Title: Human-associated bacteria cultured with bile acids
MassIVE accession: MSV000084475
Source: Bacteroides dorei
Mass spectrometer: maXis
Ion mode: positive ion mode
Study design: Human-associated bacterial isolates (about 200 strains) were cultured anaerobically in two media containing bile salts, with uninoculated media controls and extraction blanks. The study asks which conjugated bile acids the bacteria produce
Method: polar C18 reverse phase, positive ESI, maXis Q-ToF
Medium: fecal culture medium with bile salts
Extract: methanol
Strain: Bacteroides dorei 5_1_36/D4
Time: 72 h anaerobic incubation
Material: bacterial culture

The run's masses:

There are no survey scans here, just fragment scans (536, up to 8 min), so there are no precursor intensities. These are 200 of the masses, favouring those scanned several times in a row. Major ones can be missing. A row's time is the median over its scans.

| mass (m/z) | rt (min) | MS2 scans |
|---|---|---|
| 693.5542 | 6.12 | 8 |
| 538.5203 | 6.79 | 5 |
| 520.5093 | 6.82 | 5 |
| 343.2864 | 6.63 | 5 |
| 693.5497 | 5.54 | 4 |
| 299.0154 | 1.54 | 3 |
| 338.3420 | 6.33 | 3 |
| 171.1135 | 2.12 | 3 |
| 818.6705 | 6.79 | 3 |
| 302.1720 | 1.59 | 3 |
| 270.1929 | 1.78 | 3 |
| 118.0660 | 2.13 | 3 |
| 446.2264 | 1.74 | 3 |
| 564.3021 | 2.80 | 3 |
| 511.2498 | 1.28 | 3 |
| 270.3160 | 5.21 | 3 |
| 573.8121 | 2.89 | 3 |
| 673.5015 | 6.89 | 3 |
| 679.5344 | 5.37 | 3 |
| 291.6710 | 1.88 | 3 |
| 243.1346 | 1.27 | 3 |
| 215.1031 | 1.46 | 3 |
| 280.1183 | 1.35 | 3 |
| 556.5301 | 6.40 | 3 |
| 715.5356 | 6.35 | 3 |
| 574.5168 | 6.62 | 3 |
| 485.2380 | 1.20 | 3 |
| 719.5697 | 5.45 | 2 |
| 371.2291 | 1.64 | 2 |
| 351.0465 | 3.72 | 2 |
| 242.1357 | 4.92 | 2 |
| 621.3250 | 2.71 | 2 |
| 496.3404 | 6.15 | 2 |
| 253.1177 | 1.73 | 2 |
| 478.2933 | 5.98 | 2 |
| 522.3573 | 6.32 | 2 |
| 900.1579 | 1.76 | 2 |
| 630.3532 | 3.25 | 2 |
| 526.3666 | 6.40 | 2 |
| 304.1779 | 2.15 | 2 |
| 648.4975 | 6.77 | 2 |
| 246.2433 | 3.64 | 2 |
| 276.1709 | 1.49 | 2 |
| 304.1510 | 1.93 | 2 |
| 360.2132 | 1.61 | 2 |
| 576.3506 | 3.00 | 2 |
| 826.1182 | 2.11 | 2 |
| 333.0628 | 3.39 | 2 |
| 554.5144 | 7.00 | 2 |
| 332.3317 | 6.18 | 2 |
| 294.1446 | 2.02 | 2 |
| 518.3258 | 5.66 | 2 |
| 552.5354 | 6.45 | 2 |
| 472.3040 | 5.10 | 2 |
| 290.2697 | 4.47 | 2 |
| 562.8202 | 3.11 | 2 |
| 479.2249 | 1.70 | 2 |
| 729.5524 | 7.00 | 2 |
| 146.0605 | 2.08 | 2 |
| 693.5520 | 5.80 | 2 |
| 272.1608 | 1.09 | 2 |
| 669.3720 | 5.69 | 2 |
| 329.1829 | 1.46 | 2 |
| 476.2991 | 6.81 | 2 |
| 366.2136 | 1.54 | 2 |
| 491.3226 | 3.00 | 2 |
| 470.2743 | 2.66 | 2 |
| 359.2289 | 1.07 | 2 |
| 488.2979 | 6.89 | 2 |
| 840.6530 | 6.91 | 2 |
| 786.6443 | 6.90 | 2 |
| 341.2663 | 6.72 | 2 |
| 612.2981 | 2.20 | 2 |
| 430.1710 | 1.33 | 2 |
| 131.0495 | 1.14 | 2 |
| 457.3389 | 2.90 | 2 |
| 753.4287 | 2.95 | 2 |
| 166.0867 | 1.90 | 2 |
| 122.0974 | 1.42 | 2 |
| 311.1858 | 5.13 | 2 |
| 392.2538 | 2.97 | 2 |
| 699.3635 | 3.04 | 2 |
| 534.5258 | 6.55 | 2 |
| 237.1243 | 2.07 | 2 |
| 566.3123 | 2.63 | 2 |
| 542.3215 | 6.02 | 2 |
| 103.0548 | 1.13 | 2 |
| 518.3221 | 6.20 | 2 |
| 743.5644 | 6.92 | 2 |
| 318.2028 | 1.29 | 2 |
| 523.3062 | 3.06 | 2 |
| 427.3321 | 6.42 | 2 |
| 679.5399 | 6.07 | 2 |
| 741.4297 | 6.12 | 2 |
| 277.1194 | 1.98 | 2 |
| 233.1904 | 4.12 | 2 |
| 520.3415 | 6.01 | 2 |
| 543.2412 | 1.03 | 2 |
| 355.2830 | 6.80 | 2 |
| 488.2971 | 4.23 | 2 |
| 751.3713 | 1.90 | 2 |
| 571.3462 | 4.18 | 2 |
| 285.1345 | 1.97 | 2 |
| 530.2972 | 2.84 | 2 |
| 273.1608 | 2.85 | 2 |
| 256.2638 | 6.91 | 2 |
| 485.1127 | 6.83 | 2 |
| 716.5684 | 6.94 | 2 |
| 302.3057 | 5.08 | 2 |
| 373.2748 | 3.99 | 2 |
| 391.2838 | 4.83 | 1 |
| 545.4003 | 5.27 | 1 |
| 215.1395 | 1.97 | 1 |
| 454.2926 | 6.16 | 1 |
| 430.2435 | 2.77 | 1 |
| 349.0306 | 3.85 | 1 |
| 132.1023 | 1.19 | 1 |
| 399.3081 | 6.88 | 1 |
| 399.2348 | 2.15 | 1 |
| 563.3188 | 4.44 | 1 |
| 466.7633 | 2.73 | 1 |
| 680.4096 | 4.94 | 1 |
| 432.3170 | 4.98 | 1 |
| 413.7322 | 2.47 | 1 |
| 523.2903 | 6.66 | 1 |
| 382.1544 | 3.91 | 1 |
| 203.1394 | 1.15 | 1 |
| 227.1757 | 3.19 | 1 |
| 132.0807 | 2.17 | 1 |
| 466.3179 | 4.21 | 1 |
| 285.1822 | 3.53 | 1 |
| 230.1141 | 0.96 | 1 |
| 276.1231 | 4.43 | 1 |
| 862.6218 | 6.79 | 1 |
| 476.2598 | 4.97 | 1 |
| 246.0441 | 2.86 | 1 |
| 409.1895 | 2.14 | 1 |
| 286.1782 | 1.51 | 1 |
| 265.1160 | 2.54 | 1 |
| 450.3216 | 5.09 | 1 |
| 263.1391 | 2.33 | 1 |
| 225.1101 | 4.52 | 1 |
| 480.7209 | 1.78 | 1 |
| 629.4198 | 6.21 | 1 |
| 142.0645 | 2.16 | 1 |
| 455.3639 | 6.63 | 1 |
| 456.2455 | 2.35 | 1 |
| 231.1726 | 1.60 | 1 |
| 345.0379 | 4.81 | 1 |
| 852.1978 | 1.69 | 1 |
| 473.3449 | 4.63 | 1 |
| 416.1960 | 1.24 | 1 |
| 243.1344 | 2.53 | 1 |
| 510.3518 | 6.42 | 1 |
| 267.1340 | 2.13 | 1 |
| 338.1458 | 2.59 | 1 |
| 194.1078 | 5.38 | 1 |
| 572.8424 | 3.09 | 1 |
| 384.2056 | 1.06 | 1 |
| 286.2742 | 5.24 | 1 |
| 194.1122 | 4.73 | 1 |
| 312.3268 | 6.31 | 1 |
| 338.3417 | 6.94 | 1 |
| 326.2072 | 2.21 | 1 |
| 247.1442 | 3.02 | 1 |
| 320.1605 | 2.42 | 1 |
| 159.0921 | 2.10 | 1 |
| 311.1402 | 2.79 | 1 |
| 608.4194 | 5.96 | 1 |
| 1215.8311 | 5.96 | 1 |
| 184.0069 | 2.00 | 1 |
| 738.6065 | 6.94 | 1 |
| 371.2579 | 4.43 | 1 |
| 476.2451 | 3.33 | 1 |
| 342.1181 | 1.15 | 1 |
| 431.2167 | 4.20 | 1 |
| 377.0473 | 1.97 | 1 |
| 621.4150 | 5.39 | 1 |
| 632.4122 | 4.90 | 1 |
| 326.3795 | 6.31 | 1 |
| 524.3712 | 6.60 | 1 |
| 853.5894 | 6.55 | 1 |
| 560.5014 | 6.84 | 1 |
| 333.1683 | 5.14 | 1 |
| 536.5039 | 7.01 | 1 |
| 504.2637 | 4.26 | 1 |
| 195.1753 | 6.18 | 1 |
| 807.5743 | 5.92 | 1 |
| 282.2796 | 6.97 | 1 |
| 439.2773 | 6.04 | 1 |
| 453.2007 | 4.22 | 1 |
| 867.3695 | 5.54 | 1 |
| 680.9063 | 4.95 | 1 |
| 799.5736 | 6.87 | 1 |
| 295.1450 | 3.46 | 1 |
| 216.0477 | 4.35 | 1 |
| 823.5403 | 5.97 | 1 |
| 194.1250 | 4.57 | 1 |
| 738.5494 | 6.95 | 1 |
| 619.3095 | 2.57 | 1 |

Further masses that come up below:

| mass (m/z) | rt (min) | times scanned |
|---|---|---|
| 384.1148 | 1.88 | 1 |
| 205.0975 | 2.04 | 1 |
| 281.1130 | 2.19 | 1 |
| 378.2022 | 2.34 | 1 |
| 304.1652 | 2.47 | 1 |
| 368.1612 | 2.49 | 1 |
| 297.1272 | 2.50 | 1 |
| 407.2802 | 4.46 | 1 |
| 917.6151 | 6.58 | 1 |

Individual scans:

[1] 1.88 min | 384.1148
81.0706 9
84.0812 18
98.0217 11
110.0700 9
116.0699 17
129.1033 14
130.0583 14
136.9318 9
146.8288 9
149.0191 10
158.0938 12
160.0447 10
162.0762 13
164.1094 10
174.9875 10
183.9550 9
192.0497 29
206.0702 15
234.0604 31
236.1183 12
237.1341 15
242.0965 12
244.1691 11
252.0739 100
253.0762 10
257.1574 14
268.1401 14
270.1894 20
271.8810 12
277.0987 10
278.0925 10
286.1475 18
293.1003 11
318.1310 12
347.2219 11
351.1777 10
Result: Tentatively S-N6-succinyladenosine, O=C(O)CC(Nc1ncnc2c1ncn2C1OC(CO)C(O)C1O)C(=O)O (C14H17N5O8, [M+H]+). Estimated probability 0.51.
Fragment ions: 81.0706 = C6H9+; 84.0812 = C5H10N+; 129.1033 = C6H13N2O+; 149.0191 = C3H5N2O5+; 158.0938 = C6H12N3O2+; 162.0762 = C6H12NO4+; 174.9875 = C5H3O7+; 206.0702 = C10H10N2O3+•; 234.0604 = C6H10N4O6+•; 252.0739 = C9H10N5O4+; 268.1401 = C11H18N5O3+
Candidates for C14H17N5O8 [M+H]+, with the chance of each: S-N6-succinyladenosine, O=C(O)CC(Nc1ncnc2c1ncn2C1OC(CO)C(O)C1O)C(=O)O, p=51%; Nc1nc2c(c(=O)[nH]1)n(CC=CC(=O)O)c(=O)n2C1OC(CO)C(O)C1O, p=9%; none of these, p=40%

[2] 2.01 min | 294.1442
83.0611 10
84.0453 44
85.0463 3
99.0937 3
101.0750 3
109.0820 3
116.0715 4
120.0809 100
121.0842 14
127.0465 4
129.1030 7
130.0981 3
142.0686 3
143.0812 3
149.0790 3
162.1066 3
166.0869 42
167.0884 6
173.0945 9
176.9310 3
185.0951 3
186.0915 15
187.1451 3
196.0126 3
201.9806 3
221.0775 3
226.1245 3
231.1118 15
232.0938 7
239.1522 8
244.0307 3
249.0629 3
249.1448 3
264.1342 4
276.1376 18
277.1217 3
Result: [M+H]+ of C14H19N3O4; probably Gln-Phe, NC(=O)CCC(N)C(=O)NC(Cc1ccccc1)C(=O)O or a near isomer. Estimated probability 0.72. Class: Carboxylic acids and derivatives.
Fragment ions: 83.0611 = C4H7N2+; 84.0453 = C4H6NO+; 120.0809 = C8H10N+; 129.1030 = C6H13N2O+; 166.0869 = C9H12NO2+; 186.0915 = C12H12NO+

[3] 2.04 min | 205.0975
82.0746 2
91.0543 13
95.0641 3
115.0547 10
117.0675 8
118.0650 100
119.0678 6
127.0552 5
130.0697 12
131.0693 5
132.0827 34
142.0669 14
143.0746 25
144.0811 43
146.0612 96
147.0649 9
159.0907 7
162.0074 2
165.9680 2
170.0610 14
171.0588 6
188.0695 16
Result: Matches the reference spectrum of Tryptophan. Formula C11H12N2O2, ion [M+H]+, structure NC(Cc1c[nH]c2ccccc12)C(=O)O. Isomers are not excluded. Compound class: Organoheterocyclic compounds > Indoles and derivatives.
Fragment ions: 91.0543 = C7H7+; 115.0547 = C9H7+ (loss of C2H6N2O2); 118.0650 = C8H8N+ (loss of C3H5NO2); 127.0552 = C10H7+ (loss of CH6N2O2); 144.0811 = C10H10N+ (loss of CH3NO2); 146.0612 = C9H8NO+ (loss of C2H5NO); 170.0610 = C11H8NO+ (loss of H2O + NH3)

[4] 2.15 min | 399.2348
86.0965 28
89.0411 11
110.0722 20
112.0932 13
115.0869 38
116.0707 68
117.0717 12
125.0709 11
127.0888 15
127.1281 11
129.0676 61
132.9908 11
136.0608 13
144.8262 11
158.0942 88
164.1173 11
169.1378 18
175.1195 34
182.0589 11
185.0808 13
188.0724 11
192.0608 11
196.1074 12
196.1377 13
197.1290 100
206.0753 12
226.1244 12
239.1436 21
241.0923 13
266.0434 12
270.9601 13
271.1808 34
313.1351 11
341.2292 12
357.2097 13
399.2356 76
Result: [M+H]+ of C17H30N6O5; a weak lead is Pyroglutamylisoleucylarginine, CCC(C)C(NC(=O)C1CCC(=O)N1)C(=O)NC(CCCN=C(N)N)C(=O)O or something close to it. Estimated probability 0.58.
Fragment ions: 86.0965 = C5H12N+; 110.0722 = C5H8N3+; 115.0869 = C5H11N2O+; 116.0707 = C5H10NO2+; 125.0709 = C6H9N2O+; 136.0608 = C4H10NO4+; 175.1195 = C6H15N4O2+; 185.0808 = C9H13O4+; 188.0724 = C11H10NO2+; 196.1074 = C7H12N6O+•; 197.1290 = C10H17N2O2+; 239.1436 = C15H17N3+•; 271.1808 = C15H21N5+•; 341.2292 = C15H29N6O3+ (loss of C2H2O2); 399.2356 = C17H31N6O5+ precursor
Candidates for C17H30N6O5 [M+H]+, with the chance of each: Pyroglutamylisoleucylarginine, CCC(C)C(NC(=O)C1CCC(=O)N1)C(=O)NC(CCCN=C(N)N)C(=O)O, p=15%; CC(C)CC(NC(=O)C1CCC(=O)N1)C(=O)NC(CCCN=C(N)N)C(=O)O, p=5%; none of these, p=80%

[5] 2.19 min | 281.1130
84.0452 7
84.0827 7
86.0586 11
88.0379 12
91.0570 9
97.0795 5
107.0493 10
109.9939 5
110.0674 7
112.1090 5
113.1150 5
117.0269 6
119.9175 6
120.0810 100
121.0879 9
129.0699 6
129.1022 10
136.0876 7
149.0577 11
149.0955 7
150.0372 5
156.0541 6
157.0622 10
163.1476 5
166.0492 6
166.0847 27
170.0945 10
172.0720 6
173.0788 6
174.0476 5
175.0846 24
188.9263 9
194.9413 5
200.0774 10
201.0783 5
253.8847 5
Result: [M+H]+ of C13H16N2O5; a weak lead is Asp-Phe, NC(CC(=O)O)C(=O)NC(Cc1ccccc1)C(=O)O or something close to it. Estimated probability 0.56. Class: Carboxylic acids and derivatives.
Fragment ions: 84.0452 = C4H6NO+; 107.0493 = C7H7O+; 120.0810 = C8H10N+; 129.0699 = C10H9+; 129.1022 = C6H13N2O+; 157.0622 = C6H9N2O3+

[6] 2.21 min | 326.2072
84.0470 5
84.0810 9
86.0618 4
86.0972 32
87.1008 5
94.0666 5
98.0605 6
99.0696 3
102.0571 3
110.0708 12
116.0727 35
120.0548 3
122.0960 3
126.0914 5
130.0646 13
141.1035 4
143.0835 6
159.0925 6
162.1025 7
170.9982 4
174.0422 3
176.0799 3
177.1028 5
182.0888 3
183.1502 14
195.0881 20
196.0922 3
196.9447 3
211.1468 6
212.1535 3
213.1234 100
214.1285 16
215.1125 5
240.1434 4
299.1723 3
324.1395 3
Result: [M+H]+ of C16H27N3O4; a weak lead is Ile-Pro-Pro, CCC(C)C(N)C(=O)N1CCCC1C(=O)N1CCCC1C(=O)O or something close to it. Estimated probability 0.51. Class: Polypeptides. This scan alone may not settle the call.
Fragment ions: 84.0810 = C5H10N+; 86.0972 = C5H12N+; 98.0605 = C5H8NO+; 110.0708 = C5H8N3+; 126.0914 = C7H12NO+; 159.0925 = C10H11N2+; 162.1025 = C9H12N3+; 177.1028 = C10H13N2O+; 183.1502 = C10H19N2O+; 213.1234 = C10H17N2O3+
Candidates for C16H27N3O4 [M+H]+, with the chance of each: Ile-Pro-Pro, CCC(C)C(N)C(=O)N1CCCC1C(=O)N1CCCC1C(=O)O, p=31%; Leu-Pro-Pro, CC(C)CC(N)C(=O)N1CCCC1C(=O)N1CCCC1C(=O)O, p=27%; none of these, p=42%

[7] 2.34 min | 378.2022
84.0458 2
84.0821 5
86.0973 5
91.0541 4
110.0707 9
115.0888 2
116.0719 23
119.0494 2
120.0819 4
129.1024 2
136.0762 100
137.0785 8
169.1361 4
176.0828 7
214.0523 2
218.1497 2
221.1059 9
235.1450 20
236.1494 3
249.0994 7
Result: [M+H]+ of C19H27N3O5; probably Tyr-Val-Pro, CC(C)C(NC(=O)C(N)Cc1ccc(O)cc1)C(=O)N1CCCC1C(=O)O or a near isomer. Estimated probability 0.76. Class: Carboxylic acids and derivatives.
Fragment ions: 84.0821 = C5H10N+; 86.0973 = C5H12N+; 116.0719 = C5H10NO2+; 120.0819 = C8H10N+; 136.0762 = C8H10NO+; 176.0828 = C9H10N3O+; 235.1450 = C13H19N2O2+

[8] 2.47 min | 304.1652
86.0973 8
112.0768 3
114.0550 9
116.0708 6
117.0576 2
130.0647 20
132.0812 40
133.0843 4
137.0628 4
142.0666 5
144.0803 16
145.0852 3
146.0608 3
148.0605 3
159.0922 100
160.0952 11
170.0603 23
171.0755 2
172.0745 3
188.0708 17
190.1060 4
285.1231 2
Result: [M+H]+ of C16H21N3O3; probably tryptophylvaline, CC(C)C(NC(=O)C(N)Cc1c[nH]c2ccccc12)C(=O)O or a near isomer. Estimated probability 0.70. Class: Carboxylic acids and derivatives.
Fragment ions: 86.0973 = C5H12N+; 114.0550 = C5H8NO2+; 116.0708 = C5H10NO2+; 132.0812 = C9H10N+; 142.0666 = C10H8N+; 159.0922 = C10H11N2+; 170.0603 = C11H8NO+; 188.0708 = C11H10NO2+

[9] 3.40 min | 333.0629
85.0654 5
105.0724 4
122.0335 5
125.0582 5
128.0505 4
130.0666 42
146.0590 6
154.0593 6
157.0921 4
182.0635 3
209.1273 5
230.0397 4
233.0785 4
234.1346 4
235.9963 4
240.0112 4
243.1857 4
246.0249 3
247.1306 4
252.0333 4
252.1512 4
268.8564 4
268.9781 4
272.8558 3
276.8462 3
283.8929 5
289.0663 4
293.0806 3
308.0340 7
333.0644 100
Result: Tentatively Sulfadimethoxine, COc1cc(NS(=O)(=O)c2ccc(N)cc2)nc(OC)n1 (C12H14N4O4S, [M+Na]+). Estimated probability 0.50. Class: Benzene and substituted derivatives. This ion alone may not settle the call.
Fragment ions: 85.0654 = C5H9O+; 122.0335 = C3H5N3NaO+; 125.0582 = C5H10NaO2+; 130.0666 = C9H8N+; 146.0590 = C7H9NNaO+; 154.0593 = C4H9N3NaO2+; 182.0635 = C9H12NOS+; 230.0397 = C11H8N3OS+; 252.0333 = C11H10NO4S+ (loss of CH4N3Na); 333.0644 = C12H14N4NaO4S+ precursor

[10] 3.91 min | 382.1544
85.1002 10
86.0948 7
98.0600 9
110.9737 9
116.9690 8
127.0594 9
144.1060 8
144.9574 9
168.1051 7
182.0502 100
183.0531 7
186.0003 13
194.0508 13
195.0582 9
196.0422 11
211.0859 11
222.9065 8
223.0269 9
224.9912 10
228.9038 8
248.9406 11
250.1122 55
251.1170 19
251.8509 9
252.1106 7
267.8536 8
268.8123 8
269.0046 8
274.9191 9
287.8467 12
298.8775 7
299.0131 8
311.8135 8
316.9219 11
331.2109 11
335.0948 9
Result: Tentatively CSc1nc(NCC=C(C)C)c2ncn(C3OC(CO)C(O)C3O)c2n1 (C16H23N5O4S, [M+H]+). Estimated probability 0.50. Class: Purine nucleosides.
Fragment ions: 98.0600 = C5H8NO+; 182.0502 = C6H8N5S+; 194.0508 = C7H8N5S+; 196.0422 = C7H8N4OS+•; 211.0859 = C5H15N4O3S+; 252.1106 = C10H14N5O3+
Candidates for C16H23N5O4S [M+H]+, with the chance of each: CSc1nc(NCC=C(C)C)c2ncn(C3OC(CO)C(O)C3O)c2n1, p=50%; C=C(C)CCNc1nc(SC)nc2c1ncn2C1OC(CO)C(O)C1O, p=3%; none of these, p=47%

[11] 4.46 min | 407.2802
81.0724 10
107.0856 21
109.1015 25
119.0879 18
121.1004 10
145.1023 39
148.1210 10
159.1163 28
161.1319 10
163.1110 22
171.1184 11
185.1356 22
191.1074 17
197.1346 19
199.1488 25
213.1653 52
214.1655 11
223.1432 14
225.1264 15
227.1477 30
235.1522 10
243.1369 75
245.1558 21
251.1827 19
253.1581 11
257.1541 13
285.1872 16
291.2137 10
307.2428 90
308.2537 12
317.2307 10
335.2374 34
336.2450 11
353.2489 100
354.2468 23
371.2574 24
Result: Likely 3-alpha-7-beta-12-keto, CC(CCC(=O)O)C1CCC2C3C(O)CC4CC(O)CCC4(C)C3CC(=O)C12C (C24H38O5, [M+H]+). Estimated probability 0.78. Class: Steroids and steroid derivatives.
Fragment ions: 107.0856 = C8H11+; 109.1015 = C8H13+; 145.1023 = C11H13+; 171.1184 = C13H15+; 191.1074 = C12H15O2+; 199.1488 = C15H19+; 213.1653 = C16H21+; 245.1558 = C16H21O2+; 307.2428 = C23H31+; 335.2374 = C24H31O+; 336.2450 = C24H32O+•; 353.2489 = C24H33O2+ (loss of 3 H2O)
Candidates for C24H38O5 [M+H]+, with the chance of each: 3-alpha-7-beta-12-keto, CC(CCC(=O)O)C1CCC2C3C(O)CC4CC(O)CCC4(C)C3CC(=O)C12C, p=78%; CC(CCC(=O)O)C1CC(=O)C2C3CCC4CC(O)CCC4(C)C3CC(O)C12C, p=3%; none of these, p=19%

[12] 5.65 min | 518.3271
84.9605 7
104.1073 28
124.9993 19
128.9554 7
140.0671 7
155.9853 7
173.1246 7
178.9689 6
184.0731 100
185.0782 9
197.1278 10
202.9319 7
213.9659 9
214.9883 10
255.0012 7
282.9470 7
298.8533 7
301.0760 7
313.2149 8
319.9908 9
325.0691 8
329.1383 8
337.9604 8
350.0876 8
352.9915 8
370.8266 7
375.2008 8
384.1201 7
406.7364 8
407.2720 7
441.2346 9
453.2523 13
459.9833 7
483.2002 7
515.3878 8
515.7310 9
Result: Lipid: LPC 18:3 (C26H48NO7P, [M+H]+).
Fragment ions: 104.1073 = C5H14NO+; 155.9853 = C5H3NO3P+; 184.0731 = C5H15NO4P+; 313.2149 = C14H34O5P+; 407.2720 = C24H40O3P+

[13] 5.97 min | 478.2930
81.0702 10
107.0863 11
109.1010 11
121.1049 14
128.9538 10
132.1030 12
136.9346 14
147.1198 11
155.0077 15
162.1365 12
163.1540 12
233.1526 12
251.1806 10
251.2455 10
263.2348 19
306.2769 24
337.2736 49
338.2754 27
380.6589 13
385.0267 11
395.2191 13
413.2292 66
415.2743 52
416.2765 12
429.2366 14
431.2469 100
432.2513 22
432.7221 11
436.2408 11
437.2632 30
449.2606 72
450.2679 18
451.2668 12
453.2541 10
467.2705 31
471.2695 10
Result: Level 3: LPE 18:2 | C23H44NO7P | [M+H]+. Double-bond position and branching are not determined.
Fragment ions: 81.0702 = C6H9+; 107.0863 = C8H11+; 109.1010 = C8H13+; 132.1030 = C6H14NO2+; 251.1806 = C19H23+; 337.2736 = C21H37O3+; 395.2191 = C18H36O7P+ (loss of C5H9N); 431.2469 = C21H38NO6P+•

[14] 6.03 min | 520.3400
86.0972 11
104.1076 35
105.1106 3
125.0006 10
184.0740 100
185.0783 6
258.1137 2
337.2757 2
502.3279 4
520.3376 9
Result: lysophosphatidylcholine; LPC 18:2; C26H50NO7P; [M+H]+.
Fragment ions: 86.0972 = C5H12N+; 104.1076 = C5H14NO+; 125.0006 = C2H6O4P+; 184.0740 = C5H15NO4P+; 520.3376 = C26H51NO7P+ precursor

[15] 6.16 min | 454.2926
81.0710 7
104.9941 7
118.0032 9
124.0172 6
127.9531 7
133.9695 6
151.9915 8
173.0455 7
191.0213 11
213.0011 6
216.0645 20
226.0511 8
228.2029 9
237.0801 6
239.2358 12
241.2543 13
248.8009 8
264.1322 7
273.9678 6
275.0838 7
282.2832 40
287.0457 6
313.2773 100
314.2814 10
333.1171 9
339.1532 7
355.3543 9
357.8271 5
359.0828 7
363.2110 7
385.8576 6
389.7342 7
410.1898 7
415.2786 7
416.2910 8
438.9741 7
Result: LPE 16:0, C21H44NO7P, [M+H]+; lysophosphatidylethanolamine by its class-specific fragments. Branching and the place of the chain on the backbone are not determined.
Fragment ions: 81.0710 = C6H9+; 124.0172 = C2H7NO3P+; 216.0645 = C5H15NO6P+; 241.2543 = C16H33O+

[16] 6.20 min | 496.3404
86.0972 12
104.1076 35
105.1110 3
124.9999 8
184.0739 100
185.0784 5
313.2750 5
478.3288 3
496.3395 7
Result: [M+H]+ of LPC 16:0, C24H50NO7P (rule-based lipid annotation). The spectrum gives chain length, not branching or attachment site.
Fragment ions: 86.0972 = C5H12N+; 104.1076 = C5H14NO+; 124.9999 = C2H6O4P+; 184.0739 = C5H15NO4P+; 313.2750 = C19H37O3+; 496.3395 = C24H51NO7P+ precursor

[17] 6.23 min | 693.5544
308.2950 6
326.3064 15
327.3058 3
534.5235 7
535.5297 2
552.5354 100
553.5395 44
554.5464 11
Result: [M+H]+ of PE-Cer 35:0;O3, C37H77N2O7P. Estimated probability 0.92.
Fragment ions: 308.2950 = C20H38NO+; 326.3064 = C20H40NO2+; 552.5354 = C35H70NO3+

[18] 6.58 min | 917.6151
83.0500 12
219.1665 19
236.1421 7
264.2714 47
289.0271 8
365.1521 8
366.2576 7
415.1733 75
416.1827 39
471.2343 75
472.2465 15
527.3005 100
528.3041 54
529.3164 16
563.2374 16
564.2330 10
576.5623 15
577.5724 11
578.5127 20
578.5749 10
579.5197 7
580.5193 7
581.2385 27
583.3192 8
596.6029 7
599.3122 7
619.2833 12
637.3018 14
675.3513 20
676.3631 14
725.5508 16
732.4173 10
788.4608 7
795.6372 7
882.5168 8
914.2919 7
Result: Tentatively CC(C)(C)c1cc(CCC(=O)OCC(CO)(COC(=O)CCc2cc(C(C)(C)C)c(O)c(C(C)(C)C)c2)COC(=O)CCc2cc(C(C)(C)C)c(O)c(C(C)(C)C)c2)cc(C(C)(C)C)c1O (C56H84O10, [M+H]+). This scan alone may not settle the call. Estimated probability 0.65.
Fragment ions: 83.0500 = C5H7O+; 415.1733 = C30H23O2+; 416.1827 = C23H28O7+•; 471.2343 = C34H31O2+; 472.2465 = C27H36O7+•; 527.3005 = C31H43O7+; 529.3164 = C31H45O7+; 576.5623 = C42H72+•; 577.5724 = C42H73+; 581.2385 = C32H37O10+; 637.3018 = C36H45O10+; 676.3631 = C40H52O9+•; 725.5508 = C49H73O4+
Candidates for C56H84O10 [M+H]+, with the chance of each: CC(C)(C)c1cc(CCC(=O)OCC(CO)(COC(=O)CCc2cc(C(C)(C)C)c(O)c(C(C)(C)C)c2)COC(=O)CCc2cc(C(C)(C)C)c(O)c(C(C)(C)C)c2)cc(C(C)(C)C)c1O, p=65%; none of these, p=35%

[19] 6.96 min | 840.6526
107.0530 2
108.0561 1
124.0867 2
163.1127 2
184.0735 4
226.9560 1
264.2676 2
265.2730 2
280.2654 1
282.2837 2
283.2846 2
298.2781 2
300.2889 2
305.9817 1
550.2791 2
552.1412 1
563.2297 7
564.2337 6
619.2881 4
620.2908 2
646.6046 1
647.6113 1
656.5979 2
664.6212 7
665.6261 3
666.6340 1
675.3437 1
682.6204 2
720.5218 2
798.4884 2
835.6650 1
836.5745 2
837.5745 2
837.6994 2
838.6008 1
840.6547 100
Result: [M+H]+ of PC 40:3, C48H90NO8P (rule-based lipid annotation). Only the total of carbons and double bonds is known.
Fragment ions: 163.1127 = C11H15O+; 184.0735 = C5H15NO4P+; 280.2654 = C18H34NO+; 647.6113 = C39H84O4P+; 840.6547 = C48H91NO8P+ precursor

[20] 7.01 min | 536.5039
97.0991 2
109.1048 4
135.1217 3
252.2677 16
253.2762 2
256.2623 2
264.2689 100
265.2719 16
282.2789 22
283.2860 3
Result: The fragments point to ceramide: Cer 18:1;O2/16:1, C34H65NO3, [M+H]+.
Fragment ions: 264.2689 = C18H34N+; 282.2789 = C18H36NO+

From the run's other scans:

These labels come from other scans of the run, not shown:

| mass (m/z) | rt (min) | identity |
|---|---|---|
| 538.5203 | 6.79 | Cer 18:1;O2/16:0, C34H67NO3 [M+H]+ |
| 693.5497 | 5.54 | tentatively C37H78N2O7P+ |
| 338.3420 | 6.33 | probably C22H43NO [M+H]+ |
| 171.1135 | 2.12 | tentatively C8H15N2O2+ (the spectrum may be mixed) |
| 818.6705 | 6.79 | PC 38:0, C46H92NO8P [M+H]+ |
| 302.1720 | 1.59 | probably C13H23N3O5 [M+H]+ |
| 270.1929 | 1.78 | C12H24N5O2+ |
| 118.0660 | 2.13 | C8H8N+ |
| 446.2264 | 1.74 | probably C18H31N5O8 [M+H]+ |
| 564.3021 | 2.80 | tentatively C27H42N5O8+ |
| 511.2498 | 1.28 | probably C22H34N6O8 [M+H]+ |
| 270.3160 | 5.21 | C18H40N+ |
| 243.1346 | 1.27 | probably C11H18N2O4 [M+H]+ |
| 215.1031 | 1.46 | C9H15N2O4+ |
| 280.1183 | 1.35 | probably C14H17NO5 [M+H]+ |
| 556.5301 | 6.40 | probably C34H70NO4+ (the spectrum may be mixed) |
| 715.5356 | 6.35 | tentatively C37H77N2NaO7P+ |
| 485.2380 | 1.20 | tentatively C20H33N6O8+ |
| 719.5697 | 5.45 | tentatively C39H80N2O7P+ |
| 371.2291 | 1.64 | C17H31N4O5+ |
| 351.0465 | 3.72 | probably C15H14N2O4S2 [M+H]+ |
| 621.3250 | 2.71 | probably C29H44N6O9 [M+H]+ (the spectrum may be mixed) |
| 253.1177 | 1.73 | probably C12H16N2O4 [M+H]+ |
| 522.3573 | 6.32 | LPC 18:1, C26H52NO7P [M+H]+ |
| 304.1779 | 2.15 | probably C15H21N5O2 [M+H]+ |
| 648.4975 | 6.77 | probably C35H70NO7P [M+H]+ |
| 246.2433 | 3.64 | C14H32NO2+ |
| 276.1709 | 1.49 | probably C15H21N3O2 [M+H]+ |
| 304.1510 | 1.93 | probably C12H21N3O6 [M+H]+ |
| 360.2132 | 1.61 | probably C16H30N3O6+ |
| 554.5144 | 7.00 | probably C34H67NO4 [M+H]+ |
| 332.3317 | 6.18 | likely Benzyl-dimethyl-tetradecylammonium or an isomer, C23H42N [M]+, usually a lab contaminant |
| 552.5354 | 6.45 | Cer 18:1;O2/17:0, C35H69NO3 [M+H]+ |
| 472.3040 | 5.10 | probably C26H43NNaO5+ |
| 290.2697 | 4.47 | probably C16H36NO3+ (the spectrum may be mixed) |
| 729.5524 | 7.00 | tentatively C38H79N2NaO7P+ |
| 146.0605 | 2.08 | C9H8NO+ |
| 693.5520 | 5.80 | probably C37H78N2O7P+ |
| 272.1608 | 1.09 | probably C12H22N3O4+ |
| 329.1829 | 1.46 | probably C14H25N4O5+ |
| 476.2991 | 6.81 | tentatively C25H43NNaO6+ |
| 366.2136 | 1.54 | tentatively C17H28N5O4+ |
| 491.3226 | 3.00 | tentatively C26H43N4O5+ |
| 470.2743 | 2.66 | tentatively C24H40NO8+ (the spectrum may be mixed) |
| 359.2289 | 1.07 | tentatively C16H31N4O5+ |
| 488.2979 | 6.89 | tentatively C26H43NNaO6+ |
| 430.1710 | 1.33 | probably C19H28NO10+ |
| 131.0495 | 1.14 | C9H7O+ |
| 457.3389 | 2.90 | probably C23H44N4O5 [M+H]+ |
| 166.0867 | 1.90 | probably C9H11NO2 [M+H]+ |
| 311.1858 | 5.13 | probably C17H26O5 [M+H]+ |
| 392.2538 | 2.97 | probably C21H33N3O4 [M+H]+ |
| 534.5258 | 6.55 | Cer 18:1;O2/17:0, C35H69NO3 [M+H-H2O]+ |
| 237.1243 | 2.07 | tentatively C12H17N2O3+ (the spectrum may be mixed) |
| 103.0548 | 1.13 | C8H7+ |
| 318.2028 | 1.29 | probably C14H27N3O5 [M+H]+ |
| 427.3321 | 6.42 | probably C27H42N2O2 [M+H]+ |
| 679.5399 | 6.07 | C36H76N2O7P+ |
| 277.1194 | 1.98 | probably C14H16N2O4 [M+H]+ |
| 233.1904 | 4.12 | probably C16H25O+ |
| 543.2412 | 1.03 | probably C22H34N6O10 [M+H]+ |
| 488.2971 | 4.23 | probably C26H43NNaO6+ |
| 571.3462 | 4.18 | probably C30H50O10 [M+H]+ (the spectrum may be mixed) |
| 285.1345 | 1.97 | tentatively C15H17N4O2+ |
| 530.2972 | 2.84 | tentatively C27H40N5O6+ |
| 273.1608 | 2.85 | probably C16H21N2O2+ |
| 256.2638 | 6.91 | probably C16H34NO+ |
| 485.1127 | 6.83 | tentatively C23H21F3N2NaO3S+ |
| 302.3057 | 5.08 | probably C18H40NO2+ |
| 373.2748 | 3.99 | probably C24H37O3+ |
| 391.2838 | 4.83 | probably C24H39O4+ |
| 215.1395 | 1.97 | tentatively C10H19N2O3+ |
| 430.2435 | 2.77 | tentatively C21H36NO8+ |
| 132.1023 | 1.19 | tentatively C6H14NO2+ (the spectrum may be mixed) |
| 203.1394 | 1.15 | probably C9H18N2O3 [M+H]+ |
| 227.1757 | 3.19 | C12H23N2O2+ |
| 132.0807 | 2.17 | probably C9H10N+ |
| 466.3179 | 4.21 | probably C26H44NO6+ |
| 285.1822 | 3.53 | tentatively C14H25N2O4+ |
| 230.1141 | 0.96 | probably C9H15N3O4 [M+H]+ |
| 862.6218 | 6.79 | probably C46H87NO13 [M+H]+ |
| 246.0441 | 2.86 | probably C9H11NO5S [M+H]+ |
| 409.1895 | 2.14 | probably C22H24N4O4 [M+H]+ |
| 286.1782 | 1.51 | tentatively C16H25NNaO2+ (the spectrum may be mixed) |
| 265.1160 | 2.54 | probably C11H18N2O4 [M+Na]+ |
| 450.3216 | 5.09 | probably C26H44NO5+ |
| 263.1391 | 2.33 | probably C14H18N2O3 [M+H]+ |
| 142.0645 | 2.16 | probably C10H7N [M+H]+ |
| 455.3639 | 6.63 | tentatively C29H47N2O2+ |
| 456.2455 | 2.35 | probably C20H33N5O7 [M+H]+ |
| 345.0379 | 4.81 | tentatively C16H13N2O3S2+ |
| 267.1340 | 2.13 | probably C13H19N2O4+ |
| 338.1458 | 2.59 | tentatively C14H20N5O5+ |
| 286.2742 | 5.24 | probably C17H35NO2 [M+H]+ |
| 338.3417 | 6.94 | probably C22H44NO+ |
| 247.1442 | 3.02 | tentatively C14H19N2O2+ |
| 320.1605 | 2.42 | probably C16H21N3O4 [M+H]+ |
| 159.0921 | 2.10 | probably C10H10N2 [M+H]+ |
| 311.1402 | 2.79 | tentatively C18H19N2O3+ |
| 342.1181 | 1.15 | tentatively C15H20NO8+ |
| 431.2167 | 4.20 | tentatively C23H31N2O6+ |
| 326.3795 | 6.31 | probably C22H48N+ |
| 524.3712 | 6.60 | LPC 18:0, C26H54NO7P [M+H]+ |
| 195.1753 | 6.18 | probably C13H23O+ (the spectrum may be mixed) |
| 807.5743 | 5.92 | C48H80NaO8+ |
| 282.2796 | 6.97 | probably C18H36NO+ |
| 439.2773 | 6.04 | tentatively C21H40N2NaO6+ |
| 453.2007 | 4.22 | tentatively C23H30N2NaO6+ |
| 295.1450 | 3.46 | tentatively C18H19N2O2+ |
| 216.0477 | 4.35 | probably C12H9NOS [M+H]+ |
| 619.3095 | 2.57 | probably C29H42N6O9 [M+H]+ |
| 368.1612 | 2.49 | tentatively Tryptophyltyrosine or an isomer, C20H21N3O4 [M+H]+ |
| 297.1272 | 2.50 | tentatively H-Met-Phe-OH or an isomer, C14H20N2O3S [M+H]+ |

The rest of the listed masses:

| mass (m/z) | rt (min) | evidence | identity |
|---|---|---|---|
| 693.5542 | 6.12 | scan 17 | PE-Cer 35:0;O3, C37H77N2O7P [M+H]+ |
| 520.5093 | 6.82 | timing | probably [M+H-H2O]+ of the molecule that gives 538.5203 (Cer 18:1;O2/16:0) |
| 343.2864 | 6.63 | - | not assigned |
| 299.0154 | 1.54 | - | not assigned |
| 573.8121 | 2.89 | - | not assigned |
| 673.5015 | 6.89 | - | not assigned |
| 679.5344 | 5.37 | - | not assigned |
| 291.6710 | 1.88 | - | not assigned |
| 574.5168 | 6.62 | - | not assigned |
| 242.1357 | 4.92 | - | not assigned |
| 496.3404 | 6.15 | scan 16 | LPC 16:0, C24H50NO7P [M+H]+ |
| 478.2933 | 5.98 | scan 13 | LPE 18:2, C23H44NO7P [M+H]+ |
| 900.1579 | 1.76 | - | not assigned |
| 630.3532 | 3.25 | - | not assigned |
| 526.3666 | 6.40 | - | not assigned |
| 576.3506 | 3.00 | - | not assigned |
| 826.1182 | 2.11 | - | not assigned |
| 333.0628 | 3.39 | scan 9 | tentatively Sulfadimethoxine, C12H14N4O4S [M+Na]+, often an added standard |
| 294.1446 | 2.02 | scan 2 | likely Gln-Phe or an isomer, C14H19N3O4 [M+H]+ |
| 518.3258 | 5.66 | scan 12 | LPC 18:3, C26H48NO7P [M+H]+ |
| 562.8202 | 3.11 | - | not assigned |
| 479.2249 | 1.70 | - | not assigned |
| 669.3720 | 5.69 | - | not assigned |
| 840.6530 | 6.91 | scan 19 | PC 40:3, C48H90NO8P [M+H]+ |
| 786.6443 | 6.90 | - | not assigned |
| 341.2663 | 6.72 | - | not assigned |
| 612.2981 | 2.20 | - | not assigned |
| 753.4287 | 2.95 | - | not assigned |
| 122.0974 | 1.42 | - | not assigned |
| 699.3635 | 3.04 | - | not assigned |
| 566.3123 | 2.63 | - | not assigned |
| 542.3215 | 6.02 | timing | probably [M+Na]+ of the molecule that gives 520.3415 (LPC 18:2) |
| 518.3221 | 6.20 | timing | probably [M+Na]+ of the molecule that gives 496.3404 (LPC 16:0) |
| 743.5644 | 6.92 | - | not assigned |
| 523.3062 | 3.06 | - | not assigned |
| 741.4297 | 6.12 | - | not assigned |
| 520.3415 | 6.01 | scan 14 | LPC 18:2, C26H50NO7P [M+H]+ |
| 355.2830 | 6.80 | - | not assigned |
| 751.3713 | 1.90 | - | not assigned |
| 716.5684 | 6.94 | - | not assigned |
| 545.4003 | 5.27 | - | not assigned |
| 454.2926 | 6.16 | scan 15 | LPE 16:0, C21H44NO7P [M+H]+ |
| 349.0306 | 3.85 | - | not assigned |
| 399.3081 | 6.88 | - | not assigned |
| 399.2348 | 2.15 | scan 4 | tentatively Pyroglutamylisoleucylarginine or an isomer, C17H30N6O5 [M+H]+ |
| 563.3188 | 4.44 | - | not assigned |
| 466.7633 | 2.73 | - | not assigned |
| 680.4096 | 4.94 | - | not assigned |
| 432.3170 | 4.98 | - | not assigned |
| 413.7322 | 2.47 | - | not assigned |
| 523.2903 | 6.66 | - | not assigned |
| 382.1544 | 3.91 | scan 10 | tentatively CSc1nc(NCC=C(C)C)c2ncn(C3OC(CO)C(O)C3O)c2n1, C16H23N5O4S [M+H]+ |
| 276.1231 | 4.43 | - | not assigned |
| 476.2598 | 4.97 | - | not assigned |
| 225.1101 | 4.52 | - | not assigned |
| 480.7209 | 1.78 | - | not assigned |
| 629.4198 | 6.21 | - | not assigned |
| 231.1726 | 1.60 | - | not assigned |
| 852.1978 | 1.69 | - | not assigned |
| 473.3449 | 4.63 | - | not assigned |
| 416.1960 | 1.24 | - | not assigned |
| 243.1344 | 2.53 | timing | probably [M+H]+ of the molecule that gives 265.1160 (C11H18N2O4) |
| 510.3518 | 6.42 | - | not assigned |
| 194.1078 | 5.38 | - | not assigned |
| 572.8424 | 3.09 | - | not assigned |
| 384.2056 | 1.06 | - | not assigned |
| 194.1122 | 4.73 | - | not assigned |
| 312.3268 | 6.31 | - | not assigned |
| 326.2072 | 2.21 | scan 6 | tentatively Ile-Pro-Pro or an isomer, C16H27N3O4 [M+H]+ |
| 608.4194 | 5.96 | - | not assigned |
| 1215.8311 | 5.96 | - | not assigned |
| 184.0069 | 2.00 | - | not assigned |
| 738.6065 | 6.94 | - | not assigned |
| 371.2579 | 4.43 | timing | probably [M+H-2H2O]+ of the molecule that gives 407.2802 (likely 3-alpha-7-beta-12-keto) |
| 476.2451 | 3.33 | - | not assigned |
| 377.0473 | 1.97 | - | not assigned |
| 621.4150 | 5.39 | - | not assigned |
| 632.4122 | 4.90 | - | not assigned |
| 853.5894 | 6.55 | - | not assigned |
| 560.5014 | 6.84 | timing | probably [M+Na]+ of the molecule that gives 538.5203 (Cer 18:1;O2/16:0) |
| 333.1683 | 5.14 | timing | probably [M+Na]+ of the molecule that gives 311.1858 (C17H26O5) |
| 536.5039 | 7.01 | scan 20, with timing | Cer 18:1;O2/16:1, C34H65NO3 [M+H]+, though it may just be [M+H-H2O]+ of the molecule that gives 554.5144 (C34H67NO4) |
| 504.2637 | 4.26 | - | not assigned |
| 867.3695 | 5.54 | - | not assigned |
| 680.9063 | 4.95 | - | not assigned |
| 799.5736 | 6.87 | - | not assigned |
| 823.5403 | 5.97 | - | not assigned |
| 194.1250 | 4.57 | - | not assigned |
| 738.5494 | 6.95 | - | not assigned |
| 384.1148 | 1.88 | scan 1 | tentatively S-N6-succinyladenosine, C14H17N5O8 [M+H]+ |
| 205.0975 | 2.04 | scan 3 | putatively Tryptophan, C11H12N2O2 [M+H]+ |
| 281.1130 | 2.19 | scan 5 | tentatively Asp-Phe or an isomer, C13H16N2O5 [M+H]+ |
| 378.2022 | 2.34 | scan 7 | likely Tyr-Val-Pro or an isomer, C19H27N3O5 [M+H]+ |
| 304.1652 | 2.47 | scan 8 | likely tryptophylvaline or an isomer, C16H21N3O3 [M+H]+ |
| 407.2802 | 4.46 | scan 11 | likely 3-alpha-7-beta-12-keto, C24H38O5 [M+H]+ |
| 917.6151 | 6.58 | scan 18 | tentatively CC(C)(C)c1cc(CCC(=O)OCC(CO)(COC(=O)CCc2cc(C(C)(C)C)c(O)c(C(C)(C)C)c2)COC(=O)CCc2cc(C(C)(C)C)c(O)c(C(C)(C)C)c2)cc(C(C)(C)C)c1O, C56H84O10 [M+H]+, usually a lab contaminant |

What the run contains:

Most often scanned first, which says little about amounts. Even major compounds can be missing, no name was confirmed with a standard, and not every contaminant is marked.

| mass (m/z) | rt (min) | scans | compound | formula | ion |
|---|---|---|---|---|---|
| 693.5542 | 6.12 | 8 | PE-Cer 35:0;O3 | C37H77N2O7P | [M+H]+ |
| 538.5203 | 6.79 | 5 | Cer 18:1;O2/16:0 | C34H67NO3 | [M+H]+ |
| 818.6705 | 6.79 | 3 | PC 38:0 | C46H92NO8P | [M+H]+ |
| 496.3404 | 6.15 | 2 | LPC 16:0 | C24H50NO7P | [M+H]+ |
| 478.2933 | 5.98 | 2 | LPE 18:2 | C23H44NO7P | [M+H]+ |
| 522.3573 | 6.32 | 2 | LPC 18:1 | C26H52NO7P | [M+H]+ |
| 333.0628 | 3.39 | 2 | tentatively Sulfadimethoxine, often an added standard | C12H14N4O4S | [M+Na]+ |
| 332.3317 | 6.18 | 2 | likely Benzyl-dimethyl-tetradecylammonium or an isomer, usually a lab contaminant | C23H42N | [M]+ |
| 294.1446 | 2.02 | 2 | likely Gln-Phe or an isomer | C14H19N3O4 | [M+H]+ |
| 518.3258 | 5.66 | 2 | LPC 18:3 | C26H48NO7P | [M+H]+ |
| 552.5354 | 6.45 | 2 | Cer 18:1;O2/17:0 | C35H69NO3 | [M+H]+ |
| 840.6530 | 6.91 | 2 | PC 40:3 | C48H90NO8P | [M+H]+ |
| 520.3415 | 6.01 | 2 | LPC 18:2 | C26H50NO7P | [M+H]+ |
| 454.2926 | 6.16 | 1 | LPE 16:0 | C21H44NO7P | [M+H]+ |
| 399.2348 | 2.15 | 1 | tentatively Pyroglutamylisoleucylarginine or an isomer | C17H30N6O5 | [M+H]+ |
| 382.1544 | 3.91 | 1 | tentatively CSc1nc(NCC=C(C)C)c2ncn(C3OC(CO)C(O)C3O)c2n1 | C16H23N5O4S | [M+H]+ |
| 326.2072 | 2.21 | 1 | tentatively Ile-Pro-Pro or an isomer | C16H27N3O4 | [M+H]+ |
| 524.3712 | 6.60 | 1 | LPC 18:0 | C26H54NO7P | [M+H]+ |
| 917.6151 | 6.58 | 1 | tentatively CC(C)(C)c1cc(CCC(=O)OCC(CO)(COC(=O)CCc2cc(C(C)(C)C)c(O)c(C(C)(C)C)c2)COC(=O)CCc2cc(C(C)(C)C)c(O)c(C(C)(C)C)c2)cc(C(C)(C)C)c1O, usually a lab contaminant | C56H84O10 | [M+H]+ |
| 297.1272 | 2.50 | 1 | tentatively H-Met-Phe-OH or an isomer | C14H20N2O3S | [M+H]+ |
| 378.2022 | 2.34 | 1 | likely Tyr-Val-Pro or an isomer | C19H27N3O5 | [M+H]+ |
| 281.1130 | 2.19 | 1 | tentatively Asp-Phe or an isomer | C13H16N2O5 | [M+H]+ |
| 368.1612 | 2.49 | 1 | tentatively Tryptophyltyrosine or an isomer | C20H21N3O4 | [M+H]+ |
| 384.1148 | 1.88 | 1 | tentatively S-N6-succinyladenosine | C14H17N5O8 | [M+H]+ |
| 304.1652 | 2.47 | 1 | likely tryptophylvaline or an isomer | C16H21N3O3 | [M+H]+ |
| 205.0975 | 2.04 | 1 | putatively Tryptophan | C11H12N2O2 | [M+H]+ |
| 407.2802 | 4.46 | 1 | likely 3-alpha-7-beta-12-keto | C24H38O5 | [M+H]+ |